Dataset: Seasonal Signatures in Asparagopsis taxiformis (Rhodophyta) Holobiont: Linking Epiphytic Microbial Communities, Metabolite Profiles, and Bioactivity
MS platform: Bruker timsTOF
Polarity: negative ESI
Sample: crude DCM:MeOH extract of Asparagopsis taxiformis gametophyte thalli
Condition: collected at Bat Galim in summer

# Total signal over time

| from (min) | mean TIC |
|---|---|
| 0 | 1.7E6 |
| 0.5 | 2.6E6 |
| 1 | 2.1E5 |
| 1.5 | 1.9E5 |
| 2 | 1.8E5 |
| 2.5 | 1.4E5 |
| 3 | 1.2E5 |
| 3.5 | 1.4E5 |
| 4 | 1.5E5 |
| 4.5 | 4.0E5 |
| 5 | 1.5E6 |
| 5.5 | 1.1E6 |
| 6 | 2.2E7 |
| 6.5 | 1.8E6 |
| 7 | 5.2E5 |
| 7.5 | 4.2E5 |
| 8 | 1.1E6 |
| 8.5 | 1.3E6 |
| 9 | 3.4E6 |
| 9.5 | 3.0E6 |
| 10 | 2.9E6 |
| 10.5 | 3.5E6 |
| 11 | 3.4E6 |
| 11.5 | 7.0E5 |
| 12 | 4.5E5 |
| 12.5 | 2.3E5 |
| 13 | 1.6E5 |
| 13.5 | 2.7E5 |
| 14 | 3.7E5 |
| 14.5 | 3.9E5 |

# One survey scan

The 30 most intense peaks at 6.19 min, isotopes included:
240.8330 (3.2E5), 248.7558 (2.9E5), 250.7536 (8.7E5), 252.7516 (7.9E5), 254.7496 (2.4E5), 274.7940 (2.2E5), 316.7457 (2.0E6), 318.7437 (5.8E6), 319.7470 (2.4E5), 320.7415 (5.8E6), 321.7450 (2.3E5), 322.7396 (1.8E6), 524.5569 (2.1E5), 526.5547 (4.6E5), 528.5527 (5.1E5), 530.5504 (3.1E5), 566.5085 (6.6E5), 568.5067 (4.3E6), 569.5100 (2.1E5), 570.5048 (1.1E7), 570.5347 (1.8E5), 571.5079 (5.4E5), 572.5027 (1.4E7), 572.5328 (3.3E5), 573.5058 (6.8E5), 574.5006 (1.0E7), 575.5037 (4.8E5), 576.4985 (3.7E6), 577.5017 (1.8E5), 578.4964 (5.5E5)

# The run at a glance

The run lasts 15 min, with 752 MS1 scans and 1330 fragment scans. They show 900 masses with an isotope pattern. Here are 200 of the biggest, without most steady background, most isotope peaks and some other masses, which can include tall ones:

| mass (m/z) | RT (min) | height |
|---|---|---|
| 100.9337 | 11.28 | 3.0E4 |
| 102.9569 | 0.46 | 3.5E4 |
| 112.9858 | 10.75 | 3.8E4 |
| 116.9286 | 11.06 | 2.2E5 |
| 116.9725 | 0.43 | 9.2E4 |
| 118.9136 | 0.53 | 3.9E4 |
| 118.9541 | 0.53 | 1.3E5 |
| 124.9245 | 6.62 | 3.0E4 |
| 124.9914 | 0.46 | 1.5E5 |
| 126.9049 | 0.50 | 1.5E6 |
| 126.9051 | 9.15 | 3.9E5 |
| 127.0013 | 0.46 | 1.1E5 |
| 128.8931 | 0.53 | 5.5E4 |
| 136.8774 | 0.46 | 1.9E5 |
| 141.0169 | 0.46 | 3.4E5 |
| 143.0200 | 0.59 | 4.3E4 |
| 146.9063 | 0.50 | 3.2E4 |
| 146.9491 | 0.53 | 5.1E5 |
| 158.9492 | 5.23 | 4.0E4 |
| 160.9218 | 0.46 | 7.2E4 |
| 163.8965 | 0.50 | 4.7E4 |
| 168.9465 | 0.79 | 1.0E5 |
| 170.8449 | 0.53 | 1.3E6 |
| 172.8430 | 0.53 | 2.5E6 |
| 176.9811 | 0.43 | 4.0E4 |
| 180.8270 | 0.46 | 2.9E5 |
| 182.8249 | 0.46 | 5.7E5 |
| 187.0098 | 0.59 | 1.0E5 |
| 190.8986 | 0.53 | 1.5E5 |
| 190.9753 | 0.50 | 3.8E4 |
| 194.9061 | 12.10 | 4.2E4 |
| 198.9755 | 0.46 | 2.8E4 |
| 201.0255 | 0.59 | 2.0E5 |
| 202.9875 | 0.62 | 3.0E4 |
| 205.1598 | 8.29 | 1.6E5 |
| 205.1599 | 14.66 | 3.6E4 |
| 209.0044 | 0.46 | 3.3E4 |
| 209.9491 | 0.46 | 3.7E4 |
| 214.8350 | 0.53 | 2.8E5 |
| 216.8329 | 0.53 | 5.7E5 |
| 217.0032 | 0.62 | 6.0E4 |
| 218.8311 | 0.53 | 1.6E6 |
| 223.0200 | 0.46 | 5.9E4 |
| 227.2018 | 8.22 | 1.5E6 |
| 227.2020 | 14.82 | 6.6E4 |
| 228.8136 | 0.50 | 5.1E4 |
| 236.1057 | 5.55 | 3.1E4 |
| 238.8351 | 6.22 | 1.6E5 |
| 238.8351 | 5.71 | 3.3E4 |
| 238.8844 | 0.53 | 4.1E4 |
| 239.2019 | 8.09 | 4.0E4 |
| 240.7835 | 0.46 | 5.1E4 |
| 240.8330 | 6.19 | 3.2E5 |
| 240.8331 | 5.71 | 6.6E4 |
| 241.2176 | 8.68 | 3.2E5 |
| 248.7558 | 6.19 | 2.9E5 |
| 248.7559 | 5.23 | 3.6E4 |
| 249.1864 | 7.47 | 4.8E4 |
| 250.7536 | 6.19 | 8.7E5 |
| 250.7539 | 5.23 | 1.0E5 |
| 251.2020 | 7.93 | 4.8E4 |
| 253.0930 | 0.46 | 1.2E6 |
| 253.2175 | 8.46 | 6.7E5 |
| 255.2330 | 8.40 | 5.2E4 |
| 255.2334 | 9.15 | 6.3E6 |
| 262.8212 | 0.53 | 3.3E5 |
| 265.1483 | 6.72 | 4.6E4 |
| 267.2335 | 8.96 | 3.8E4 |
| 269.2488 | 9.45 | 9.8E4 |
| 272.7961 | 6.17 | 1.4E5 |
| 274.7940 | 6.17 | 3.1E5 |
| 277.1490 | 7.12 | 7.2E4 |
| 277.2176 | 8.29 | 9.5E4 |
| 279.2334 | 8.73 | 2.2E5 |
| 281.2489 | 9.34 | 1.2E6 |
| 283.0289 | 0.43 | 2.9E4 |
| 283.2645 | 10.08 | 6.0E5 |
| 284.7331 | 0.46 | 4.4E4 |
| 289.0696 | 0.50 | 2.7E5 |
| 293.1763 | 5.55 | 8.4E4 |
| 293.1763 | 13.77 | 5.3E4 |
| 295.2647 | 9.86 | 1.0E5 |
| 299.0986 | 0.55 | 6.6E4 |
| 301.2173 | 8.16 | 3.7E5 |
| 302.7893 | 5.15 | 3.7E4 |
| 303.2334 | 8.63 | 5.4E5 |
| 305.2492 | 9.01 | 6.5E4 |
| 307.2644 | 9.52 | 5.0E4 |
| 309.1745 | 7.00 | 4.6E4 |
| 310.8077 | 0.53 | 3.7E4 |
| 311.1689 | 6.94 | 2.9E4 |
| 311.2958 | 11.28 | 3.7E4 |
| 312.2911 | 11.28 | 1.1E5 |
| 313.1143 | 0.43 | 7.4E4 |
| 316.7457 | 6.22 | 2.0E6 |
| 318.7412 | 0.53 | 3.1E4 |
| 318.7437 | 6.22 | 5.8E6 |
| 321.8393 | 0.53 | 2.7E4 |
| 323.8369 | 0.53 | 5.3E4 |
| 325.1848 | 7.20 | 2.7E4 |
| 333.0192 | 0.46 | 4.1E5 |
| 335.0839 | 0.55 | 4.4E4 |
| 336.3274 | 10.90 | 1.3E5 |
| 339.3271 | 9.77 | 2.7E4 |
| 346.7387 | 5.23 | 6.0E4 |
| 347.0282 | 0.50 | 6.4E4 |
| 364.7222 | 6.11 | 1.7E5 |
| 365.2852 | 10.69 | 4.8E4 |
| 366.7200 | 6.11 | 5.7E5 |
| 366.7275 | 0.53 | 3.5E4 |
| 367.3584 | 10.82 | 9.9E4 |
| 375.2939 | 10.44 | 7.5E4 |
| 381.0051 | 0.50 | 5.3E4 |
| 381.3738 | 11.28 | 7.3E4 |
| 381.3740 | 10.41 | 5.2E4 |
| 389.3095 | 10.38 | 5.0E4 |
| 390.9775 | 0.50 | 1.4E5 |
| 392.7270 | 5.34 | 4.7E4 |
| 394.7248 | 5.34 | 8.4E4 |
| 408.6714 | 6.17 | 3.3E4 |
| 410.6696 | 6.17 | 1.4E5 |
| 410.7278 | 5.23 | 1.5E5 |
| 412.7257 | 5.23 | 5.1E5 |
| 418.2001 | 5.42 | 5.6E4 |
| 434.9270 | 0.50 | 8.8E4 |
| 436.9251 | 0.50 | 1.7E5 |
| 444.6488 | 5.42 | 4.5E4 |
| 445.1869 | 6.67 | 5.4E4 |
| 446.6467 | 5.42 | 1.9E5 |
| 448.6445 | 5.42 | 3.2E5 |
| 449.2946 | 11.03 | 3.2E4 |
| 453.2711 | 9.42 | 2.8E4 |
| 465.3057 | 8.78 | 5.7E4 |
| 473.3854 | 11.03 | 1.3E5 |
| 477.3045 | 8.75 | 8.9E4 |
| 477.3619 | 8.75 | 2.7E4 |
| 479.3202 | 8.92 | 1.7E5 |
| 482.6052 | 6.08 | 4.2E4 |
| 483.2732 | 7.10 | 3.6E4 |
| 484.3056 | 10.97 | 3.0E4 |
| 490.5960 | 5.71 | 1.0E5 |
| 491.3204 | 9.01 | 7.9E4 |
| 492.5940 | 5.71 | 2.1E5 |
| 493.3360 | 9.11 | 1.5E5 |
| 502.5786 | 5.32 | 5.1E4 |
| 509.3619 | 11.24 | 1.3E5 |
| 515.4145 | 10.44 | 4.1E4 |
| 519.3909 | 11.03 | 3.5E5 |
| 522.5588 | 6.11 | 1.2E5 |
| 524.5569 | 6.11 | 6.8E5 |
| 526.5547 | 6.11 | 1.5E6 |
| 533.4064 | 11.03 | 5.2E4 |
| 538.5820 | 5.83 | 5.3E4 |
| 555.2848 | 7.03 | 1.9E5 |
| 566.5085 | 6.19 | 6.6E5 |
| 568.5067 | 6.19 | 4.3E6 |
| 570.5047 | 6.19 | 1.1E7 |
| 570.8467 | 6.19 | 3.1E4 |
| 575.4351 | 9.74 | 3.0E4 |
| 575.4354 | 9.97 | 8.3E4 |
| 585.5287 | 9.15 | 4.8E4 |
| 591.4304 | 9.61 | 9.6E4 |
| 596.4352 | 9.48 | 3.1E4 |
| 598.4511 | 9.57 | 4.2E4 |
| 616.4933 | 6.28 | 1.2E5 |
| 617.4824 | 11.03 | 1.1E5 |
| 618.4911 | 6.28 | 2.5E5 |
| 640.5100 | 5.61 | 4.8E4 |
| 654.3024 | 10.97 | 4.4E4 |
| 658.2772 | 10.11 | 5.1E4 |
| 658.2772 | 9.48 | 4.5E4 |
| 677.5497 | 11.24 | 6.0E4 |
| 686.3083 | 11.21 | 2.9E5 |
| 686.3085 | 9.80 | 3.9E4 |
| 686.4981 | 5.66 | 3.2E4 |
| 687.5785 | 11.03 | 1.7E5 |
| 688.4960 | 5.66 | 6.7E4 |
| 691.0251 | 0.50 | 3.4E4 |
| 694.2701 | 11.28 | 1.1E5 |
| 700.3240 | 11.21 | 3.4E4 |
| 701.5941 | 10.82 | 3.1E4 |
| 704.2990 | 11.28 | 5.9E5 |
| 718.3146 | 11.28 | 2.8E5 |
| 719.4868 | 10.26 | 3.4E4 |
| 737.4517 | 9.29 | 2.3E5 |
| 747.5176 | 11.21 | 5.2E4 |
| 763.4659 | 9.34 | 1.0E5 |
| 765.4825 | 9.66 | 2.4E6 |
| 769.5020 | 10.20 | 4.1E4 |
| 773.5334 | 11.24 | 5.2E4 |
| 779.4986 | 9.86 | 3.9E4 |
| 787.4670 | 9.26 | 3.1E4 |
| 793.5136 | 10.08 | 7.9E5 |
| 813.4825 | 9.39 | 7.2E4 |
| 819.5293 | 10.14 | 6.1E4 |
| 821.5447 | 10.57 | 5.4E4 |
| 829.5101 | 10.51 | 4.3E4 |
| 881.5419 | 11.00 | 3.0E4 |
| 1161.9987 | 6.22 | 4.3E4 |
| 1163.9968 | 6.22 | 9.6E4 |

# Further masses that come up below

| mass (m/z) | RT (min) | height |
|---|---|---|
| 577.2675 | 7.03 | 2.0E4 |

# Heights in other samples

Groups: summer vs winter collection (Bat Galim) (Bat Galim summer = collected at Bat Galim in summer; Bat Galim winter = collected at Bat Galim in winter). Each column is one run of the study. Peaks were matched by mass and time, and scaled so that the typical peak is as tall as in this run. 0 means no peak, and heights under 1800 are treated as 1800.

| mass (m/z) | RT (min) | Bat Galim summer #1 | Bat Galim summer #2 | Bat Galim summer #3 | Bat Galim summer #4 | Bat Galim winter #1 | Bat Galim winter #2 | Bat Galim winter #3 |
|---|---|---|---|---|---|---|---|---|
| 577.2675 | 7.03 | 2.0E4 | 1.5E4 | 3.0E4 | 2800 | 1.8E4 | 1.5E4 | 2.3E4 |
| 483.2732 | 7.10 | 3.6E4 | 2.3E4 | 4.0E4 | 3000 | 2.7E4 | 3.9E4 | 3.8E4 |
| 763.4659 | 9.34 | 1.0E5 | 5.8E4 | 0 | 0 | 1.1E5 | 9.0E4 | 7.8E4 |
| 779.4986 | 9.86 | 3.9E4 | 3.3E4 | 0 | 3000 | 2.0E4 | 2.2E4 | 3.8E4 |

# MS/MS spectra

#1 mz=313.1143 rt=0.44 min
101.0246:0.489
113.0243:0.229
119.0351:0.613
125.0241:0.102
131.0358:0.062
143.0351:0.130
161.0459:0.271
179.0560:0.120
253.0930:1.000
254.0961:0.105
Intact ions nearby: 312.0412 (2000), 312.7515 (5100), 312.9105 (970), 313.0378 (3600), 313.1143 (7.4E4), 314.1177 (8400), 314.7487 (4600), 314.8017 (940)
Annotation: Likely formula C9H18O8 ([M+CH3COO]-, ion C11H21O10-).
Peak assignments:
253.0930 C9H17O8- (loss of C2H4O2)
179.0560 C6H11O6-
161.0459 C6H9O5-
143.0351 C6H7O4-
131.0358 C5H7O4-
125.0241 C6H5O3-
119.0351 C4H7O4-
113.0243 C5H5O3-
101.0246 C4H5O3-
Possible structures for C9H18O8 [M+CH3COO]- (probability):
3-(2,3-dihydroxypropoxy)-6-(hydroxymethyl)oxane-2,4,5-triol, OCC(O)COC1C(O)OC(CO)C(O)C1O 0.19
OCC(O)COC1OC(CO)C(O)C(O)C1O 0.12
2-(alpha-galactosyl)glycerol, OCC(CO)OC1OC(CO)C(O)C(O)C1O 0.09
6-(2,3-dihydroxypropoxymethyl)oxane-2,3,4,5-tetrol, OCC(O)COCC1OC(O)C(O)C(O)C1O 0.03
other 0.57

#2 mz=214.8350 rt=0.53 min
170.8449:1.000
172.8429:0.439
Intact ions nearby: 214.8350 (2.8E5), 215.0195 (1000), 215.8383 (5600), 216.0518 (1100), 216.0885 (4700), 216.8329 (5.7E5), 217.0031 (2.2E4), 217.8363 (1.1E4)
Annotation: [M-H]- of C2H2Br2O2, probably Dibromoacetic acid, O=C(O)C(Br)Br. Likely class: Carboxylic acids and derivatives.
Peak assignments:
170.8449 CHBr2- (loss of CO2)
Possible structures for C2H2Br2O2 [M-H]- (probability):
Dibromoacetic acid, O=C(O)C(Br)Br 0.81
other 0.19

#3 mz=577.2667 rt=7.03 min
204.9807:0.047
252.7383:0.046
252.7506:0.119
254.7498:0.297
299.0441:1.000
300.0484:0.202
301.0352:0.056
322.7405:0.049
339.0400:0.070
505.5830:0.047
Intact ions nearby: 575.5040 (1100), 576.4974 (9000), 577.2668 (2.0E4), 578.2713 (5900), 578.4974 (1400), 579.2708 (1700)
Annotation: A weak lead: SQMG 16:0, C25H48O11S, [M+Na-2H]-. Another ion of the same compound would help confirm this.
Peak assignments:
339.0400 C11H15O10S-
299.0441 C9H15O9S-
204.9807 C6H5O6S-

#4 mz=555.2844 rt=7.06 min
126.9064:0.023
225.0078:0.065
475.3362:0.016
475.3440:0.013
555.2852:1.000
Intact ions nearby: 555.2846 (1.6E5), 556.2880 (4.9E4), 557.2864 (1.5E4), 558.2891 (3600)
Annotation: Comes out with scan 3, and together they fit one molecule, C25H48O11S, as [M+Na-2H]- there and [M-H]- here. The ion is then C25H47O11S-.
Peak assignments:
555.2852 precursor
225.0078 C6H9O7S-

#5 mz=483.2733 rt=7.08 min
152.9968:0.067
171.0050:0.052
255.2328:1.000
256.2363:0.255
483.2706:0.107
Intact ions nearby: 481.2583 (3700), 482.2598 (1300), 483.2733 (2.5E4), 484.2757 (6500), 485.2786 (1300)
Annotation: C22H45O9P, seen as [M-H]-: LPG 16:0. Branching and the place of the chain on the backbone are not determined.
Peak assignments:
483.2706 precursor
255.2328 C16H31O2-
152.9968 C3H6O5P-

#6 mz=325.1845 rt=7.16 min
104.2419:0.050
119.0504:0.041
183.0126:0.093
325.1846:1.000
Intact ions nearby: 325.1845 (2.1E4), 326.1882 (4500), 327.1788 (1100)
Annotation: Likely formula C18H30O3S ([M-H]-, ion C18H29O3S-). Likely class: Benzene and substituted derivatives. A better scan would help confirm this.
Peak assignments:
325.1846 precursor
183.0126 C8H7O3S-
119.0504 C8H7O-
Possible structures for C18H30O3S [M-H]- (probability):
4-dodecan-3-ylbenzenesulfonic acid, CCCCCCCCCC(CC)c1ccc(S(=O)(=O)O)cc1 0.17
4-dodecan-2-ylbenzenesulfonic acid, CCCCCCCCCCC(C)c1ccc(S(=O)(=O)O)cc1 0.07
Dodecylbenzenesulfonic acid, CCCCCCCCCCCCc1ccc(S(=O)(=O)O)cc1 0.05
other 0.71

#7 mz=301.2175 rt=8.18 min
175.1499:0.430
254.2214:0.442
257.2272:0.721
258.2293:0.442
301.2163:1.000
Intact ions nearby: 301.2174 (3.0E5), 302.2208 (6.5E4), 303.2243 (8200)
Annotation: Likely formula C20H30O2 ([M-H]-, ion C20H29O2-).
Peak assignments:
301.2163 precursor
257.2272 C19H29- (loss of CO2)
175.1499 C13H19-
Possible structures for C20H30O2 [M-H]- (probability):
peretinoin, CC(C)=CCCC(C)=CCCC(C)=CC=CC(C)=CC(=O)O 0.25
other 0.75

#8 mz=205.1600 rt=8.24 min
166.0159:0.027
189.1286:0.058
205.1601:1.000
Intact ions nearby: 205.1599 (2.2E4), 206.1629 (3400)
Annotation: Likely formula C14H22O ([M-H]-, ion C14H21O-). A better scan would help confirm this.
Peak assignments:
205.1601 precursor
189.1286 C13H17O- (loss of CH4)
Possible structures for C14H22O [M-H]- (probability):
2,4-di-tert-Butylphenol, CC(C)(C)c1ccc(O)c(C(C)(C)C)c1 0.39
2,6-Di-tert-butylphenol, CC(C)(C)c1cccc(C(C)(C)C)c1O 0.22
2,5-Di-tert-butylphenol, CC(C)(C)c1ccc(C(C)(C)C)c(O)c1 0.13
other 0.26

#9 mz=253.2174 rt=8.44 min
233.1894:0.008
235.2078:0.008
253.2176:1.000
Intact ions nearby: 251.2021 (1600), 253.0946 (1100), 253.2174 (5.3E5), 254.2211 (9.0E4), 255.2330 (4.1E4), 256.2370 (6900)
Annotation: Likely formula C16H30O2 ([M-H]-, ion C16H29O2-).
Peak assignments:
253.2176 precursor
235.2078 C16H27O- (loss of H2O)

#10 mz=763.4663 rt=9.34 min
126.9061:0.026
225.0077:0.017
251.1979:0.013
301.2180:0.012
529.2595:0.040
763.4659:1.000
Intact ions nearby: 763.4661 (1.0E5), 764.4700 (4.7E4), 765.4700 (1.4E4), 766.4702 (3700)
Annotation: SQDG 30:1, C39H72O12S, [M-H]-; sulfoquinovosyldiacylglycerol by its class-specific fragments. Sum composition; the individual chains are not resolved.
Peak assignments:
763.4659 precursor
301.2180 C20H29O2-
225.0077 C6H9O7S-

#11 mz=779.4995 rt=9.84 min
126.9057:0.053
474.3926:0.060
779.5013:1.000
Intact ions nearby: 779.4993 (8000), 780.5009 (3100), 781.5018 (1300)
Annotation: Likely the lipid SQDG 31:0 (C40H76O12S, [M-H]-). A better scan would help confirm this.

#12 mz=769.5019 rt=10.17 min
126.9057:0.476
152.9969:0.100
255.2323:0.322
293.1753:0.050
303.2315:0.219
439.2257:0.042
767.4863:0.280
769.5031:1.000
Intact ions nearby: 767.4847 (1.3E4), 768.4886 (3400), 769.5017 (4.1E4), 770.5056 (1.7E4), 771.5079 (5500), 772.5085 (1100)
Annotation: Lipid: PG 16:0_20:4 (C42H75O10P, [M-H]-). Double-bond positions are not determined.
Peak assignments:
769.5031 precursor
439.2257 C23H36O6P-
293.1753 C17H25O4-
255.2323 C16H31O2-
152.9969 C3H6O5P-

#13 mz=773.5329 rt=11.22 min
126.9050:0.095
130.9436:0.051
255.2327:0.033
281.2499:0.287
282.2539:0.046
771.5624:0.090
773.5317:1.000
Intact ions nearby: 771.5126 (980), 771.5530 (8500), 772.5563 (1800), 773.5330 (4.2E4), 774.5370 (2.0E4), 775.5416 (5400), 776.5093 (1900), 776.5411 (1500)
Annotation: Likely formula C42H79O10P ([M-H]-, ion C42H78O10P-). Likely class: Glycerophospholipids.
Peak assignments:
773.5317 precursor
281.2499 C18H33O2-
255.2327 C16H31O2-

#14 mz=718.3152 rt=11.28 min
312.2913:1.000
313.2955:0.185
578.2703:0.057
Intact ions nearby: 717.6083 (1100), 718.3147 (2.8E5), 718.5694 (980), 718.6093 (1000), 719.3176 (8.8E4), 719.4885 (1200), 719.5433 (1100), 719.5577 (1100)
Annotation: C37H42F2N7O6- fits the precursor's mass; [M-H]- of C37H43F2N7O6. Structure not assigned.

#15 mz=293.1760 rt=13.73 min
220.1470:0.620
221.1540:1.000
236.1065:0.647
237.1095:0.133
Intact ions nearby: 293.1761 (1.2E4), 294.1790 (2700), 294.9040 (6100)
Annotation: Likely formula C17H26O4 ([M-H]-, ion C17H25O4-).
Peak assignments:
236.1065 C13H16O4-•
221.1540 C14H21O2- (loss of C3H4O2)
220.1470 C14H20O2-•
Possible structures for C17H26O4 [M-H]- (probability):
CC(C)(C)C1=CC(O)(CCC(=O)O)C=C(C(C)(C)C)C1=O 0.11
(3,5-ditert-butyl-4-hydroxyphenyl) 3-hydroxypropanoate, CC(C)(C)c1cc(OC(=O)CCO)cc(C(C)(C)C)c1O 0.08
other 0.81

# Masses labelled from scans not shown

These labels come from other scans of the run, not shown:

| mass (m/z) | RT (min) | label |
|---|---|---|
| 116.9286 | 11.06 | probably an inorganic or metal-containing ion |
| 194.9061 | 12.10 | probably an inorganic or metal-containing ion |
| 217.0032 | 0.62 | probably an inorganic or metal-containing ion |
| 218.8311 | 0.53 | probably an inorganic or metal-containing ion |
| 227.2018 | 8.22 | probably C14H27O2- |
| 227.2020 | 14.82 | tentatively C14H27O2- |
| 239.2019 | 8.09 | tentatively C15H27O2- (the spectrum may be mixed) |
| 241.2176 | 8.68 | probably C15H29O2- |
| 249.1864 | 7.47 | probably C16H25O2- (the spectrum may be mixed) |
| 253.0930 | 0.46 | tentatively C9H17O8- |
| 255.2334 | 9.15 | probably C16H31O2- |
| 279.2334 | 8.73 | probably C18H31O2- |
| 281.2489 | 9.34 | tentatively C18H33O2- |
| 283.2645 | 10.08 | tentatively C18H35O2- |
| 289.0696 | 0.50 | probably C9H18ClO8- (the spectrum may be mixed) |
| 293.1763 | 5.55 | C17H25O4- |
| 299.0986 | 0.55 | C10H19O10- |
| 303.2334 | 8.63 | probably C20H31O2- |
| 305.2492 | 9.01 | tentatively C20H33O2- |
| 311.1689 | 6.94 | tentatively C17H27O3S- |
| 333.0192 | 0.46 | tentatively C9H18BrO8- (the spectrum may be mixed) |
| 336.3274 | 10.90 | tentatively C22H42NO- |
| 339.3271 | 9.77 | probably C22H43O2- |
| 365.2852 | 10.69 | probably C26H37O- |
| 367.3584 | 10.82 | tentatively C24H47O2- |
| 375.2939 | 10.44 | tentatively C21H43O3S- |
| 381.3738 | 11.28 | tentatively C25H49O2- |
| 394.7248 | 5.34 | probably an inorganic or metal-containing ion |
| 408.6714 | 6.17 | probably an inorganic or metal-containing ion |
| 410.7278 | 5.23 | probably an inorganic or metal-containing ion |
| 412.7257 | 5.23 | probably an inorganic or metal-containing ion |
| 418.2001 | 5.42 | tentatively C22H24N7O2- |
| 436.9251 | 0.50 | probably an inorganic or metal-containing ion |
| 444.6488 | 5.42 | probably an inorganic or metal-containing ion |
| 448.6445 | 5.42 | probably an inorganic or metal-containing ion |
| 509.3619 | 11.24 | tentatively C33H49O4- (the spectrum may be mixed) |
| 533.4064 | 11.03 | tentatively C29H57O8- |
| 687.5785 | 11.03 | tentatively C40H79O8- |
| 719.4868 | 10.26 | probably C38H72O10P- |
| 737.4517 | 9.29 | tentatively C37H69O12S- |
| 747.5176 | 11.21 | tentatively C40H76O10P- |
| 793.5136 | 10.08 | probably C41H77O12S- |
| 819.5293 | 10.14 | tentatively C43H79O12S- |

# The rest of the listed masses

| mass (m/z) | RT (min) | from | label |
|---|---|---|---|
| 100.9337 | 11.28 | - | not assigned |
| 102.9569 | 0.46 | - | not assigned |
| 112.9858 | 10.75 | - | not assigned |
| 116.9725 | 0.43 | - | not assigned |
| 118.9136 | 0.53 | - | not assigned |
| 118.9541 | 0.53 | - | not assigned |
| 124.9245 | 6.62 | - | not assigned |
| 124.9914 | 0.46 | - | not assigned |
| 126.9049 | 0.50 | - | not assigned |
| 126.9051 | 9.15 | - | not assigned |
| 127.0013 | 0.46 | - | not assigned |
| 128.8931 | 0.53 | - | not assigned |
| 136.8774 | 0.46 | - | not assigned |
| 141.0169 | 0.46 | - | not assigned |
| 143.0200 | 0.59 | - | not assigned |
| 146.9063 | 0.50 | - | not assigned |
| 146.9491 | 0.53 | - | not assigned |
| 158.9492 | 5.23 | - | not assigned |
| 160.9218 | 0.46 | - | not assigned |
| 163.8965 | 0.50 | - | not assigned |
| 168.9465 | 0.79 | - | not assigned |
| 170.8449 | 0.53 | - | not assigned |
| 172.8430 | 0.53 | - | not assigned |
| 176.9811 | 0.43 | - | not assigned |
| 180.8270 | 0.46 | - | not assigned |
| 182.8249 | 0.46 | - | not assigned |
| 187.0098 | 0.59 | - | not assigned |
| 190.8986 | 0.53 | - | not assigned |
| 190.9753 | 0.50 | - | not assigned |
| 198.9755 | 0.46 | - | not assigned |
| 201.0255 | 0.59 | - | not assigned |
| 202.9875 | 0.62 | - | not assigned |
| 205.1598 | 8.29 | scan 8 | probably C14H22O [M-H]- |
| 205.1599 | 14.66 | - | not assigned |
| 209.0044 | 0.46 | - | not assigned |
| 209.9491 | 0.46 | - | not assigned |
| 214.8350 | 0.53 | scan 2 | likely Dibromoacetic acid, C2H2Br2O2 [M-H]- |
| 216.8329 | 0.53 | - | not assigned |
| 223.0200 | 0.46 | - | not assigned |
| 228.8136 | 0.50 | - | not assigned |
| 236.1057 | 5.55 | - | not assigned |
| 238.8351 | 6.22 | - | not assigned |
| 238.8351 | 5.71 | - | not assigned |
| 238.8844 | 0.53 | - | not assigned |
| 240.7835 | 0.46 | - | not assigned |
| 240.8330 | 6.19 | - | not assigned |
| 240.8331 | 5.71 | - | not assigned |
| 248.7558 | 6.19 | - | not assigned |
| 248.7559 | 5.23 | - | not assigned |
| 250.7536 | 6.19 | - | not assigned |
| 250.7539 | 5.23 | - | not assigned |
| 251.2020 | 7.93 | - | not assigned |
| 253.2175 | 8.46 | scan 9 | probably C16H30O2 [M-H]- |
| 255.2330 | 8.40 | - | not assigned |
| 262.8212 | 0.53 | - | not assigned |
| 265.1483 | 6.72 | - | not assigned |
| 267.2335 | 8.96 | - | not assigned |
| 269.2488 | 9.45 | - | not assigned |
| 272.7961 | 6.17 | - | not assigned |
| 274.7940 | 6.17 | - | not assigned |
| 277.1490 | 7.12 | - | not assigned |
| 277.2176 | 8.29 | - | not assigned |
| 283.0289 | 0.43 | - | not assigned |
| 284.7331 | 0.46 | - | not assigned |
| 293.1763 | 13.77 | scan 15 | probably C17H26O4 [M-H]- |
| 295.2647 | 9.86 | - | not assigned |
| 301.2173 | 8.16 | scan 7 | probably C20H30O2 [M-H]- |
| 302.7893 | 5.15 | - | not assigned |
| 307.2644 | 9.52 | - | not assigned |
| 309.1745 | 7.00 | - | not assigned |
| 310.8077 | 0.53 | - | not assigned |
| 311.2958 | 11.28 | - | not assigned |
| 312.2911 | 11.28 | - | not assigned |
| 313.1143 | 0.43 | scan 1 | probably C9H18O8 [M+CH3COO]- |
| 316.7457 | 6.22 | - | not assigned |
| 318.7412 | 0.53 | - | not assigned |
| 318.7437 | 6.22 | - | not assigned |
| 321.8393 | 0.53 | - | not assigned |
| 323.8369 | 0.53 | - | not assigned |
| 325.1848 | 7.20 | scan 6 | probably C18H30O3S [M-H]- |
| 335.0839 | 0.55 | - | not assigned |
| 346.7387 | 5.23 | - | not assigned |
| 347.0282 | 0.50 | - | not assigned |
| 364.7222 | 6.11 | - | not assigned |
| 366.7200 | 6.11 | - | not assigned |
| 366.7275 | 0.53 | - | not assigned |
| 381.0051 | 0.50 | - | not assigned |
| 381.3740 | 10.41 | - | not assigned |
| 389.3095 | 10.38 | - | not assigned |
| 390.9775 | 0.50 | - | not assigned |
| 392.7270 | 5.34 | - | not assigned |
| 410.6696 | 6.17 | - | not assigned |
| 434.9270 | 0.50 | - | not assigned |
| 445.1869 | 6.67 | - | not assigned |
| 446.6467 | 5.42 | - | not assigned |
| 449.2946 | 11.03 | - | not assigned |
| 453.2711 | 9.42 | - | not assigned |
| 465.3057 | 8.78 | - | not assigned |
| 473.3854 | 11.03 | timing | probably [M-H]- of the molecule that gives 533.4064 (tentatively C27H54O6) |
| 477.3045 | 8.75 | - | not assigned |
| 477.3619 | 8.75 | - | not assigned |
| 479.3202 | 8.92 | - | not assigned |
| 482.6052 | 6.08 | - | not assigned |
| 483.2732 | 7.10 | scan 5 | putatively LPG 16:0, C22H45O9P [M-H]- |
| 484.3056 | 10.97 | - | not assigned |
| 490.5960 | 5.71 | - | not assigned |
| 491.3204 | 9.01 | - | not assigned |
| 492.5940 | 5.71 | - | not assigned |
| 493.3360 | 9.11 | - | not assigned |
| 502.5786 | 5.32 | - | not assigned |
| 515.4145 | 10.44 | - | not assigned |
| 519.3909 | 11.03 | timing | probably [M+HCOO]- of the molecule that gives 533.4064 (tentatively C27H54O6) |
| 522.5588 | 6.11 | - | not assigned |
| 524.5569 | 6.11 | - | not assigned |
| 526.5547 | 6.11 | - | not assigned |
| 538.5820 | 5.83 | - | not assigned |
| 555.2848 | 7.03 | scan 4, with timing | probably [M-H]- of the molecule that gives 577.2675 (tentatively SQMG 16:0) |
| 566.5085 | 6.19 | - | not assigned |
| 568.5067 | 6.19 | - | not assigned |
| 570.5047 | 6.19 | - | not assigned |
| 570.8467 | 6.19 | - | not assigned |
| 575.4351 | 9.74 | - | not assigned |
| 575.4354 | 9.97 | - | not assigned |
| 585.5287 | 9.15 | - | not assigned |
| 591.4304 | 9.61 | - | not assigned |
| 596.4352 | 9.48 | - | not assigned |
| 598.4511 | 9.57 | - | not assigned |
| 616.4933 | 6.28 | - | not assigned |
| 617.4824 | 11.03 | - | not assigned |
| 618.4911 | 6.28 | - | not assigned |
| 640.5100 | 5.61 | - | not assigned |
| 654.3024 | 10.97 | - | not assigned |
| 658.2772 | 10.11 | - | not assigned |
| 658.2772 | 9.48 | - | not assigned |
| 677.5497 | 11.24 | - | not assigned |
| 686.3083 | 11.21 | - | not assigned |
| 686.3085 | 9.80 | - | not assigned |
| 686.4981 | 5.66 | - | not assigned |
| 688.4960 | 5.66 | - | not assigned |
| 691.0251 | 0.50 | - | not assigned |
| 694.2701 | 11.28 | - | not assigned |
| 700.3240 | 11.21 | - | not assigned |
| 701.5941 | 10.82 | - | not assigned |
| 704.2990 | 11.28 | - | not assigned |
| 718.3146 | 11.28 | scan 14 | probably C37H43F2N7O6 [M-H]- |
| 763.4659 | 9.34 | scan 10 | SQDG 30:1, C39H72O12S [M-H]- |
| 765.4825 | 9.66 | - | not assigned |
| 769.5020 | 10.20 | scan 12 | PG 16:0_20:4 or its isomer BMP, C42H75O10P [M-H]- |
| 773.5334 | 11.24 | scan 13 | probably C42H79O10P [M-H]- |
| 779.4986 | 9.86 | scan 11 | likely SQDG 31:0, C40H76O12S [M-H]- |
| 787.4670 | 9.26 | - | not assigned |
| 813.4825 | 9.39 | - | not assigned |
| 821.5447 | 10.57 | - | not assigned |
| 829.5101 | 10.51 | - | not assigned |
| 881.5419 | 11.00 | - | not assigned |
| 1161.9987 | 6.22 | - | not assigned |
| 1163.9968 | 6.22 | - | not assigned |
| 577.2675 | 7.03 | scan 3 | tentatively SQMG 16:0, C25H48O11S [M+Na-2H]- |

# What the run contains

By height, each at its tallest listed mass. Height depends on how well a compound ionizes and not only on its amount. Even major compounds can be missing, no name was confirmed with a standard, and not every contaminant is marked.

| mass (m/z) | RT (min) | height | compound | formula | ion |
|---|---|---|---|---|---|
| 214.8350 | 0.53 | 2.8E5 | likely Dibromoacetic acid | C2H2Br2O2 | [M-H]- |
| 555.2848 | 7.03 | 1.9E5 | tentatively SQMG 16:0 | C25H48O11S | probably [M-H]- |
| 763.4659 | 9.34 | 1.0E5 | SQDG 30:1 | C39H72O12S | [M-H]- |
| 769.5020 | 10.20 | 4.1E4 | PG 16:0_20:4 or its isomer BMP | C42H75O10P | [M-H]- |
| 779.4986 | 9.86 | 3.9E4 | likely SQDG 31:0 | C40H76O12S | [M-H]- |
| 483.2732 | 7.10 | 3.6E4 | putatively LPG 16:0 | C22H45O9P | [M-H]- |

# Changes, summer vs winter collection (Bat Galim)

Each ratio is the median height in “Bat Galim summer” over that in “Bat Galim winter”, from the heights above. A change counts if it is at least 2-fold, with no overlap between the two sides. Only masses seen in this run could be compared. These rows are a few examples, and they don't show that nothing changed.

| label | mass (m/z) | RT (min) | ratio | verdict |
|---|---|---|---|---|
| tentatively SQMG 16:0, C25H48O11S [M+Na-2H]- | 577.2675 | 7.03 | 0.97 | not clearly different |
| likely SQDG 31:0, C40H76O12S [M-H]- | 779.4986 | 9.86 | 0.82 | not clearly different |
| putatively LPG 16:0, C22H45O9P [M-H]- | 483.2732 | 7.10 | 0.78 | not clearly different |
| SQDG 30:1, C39H72O12S [M-H]- | 763.4659 | 9.34 | 0.33 | not clearly different |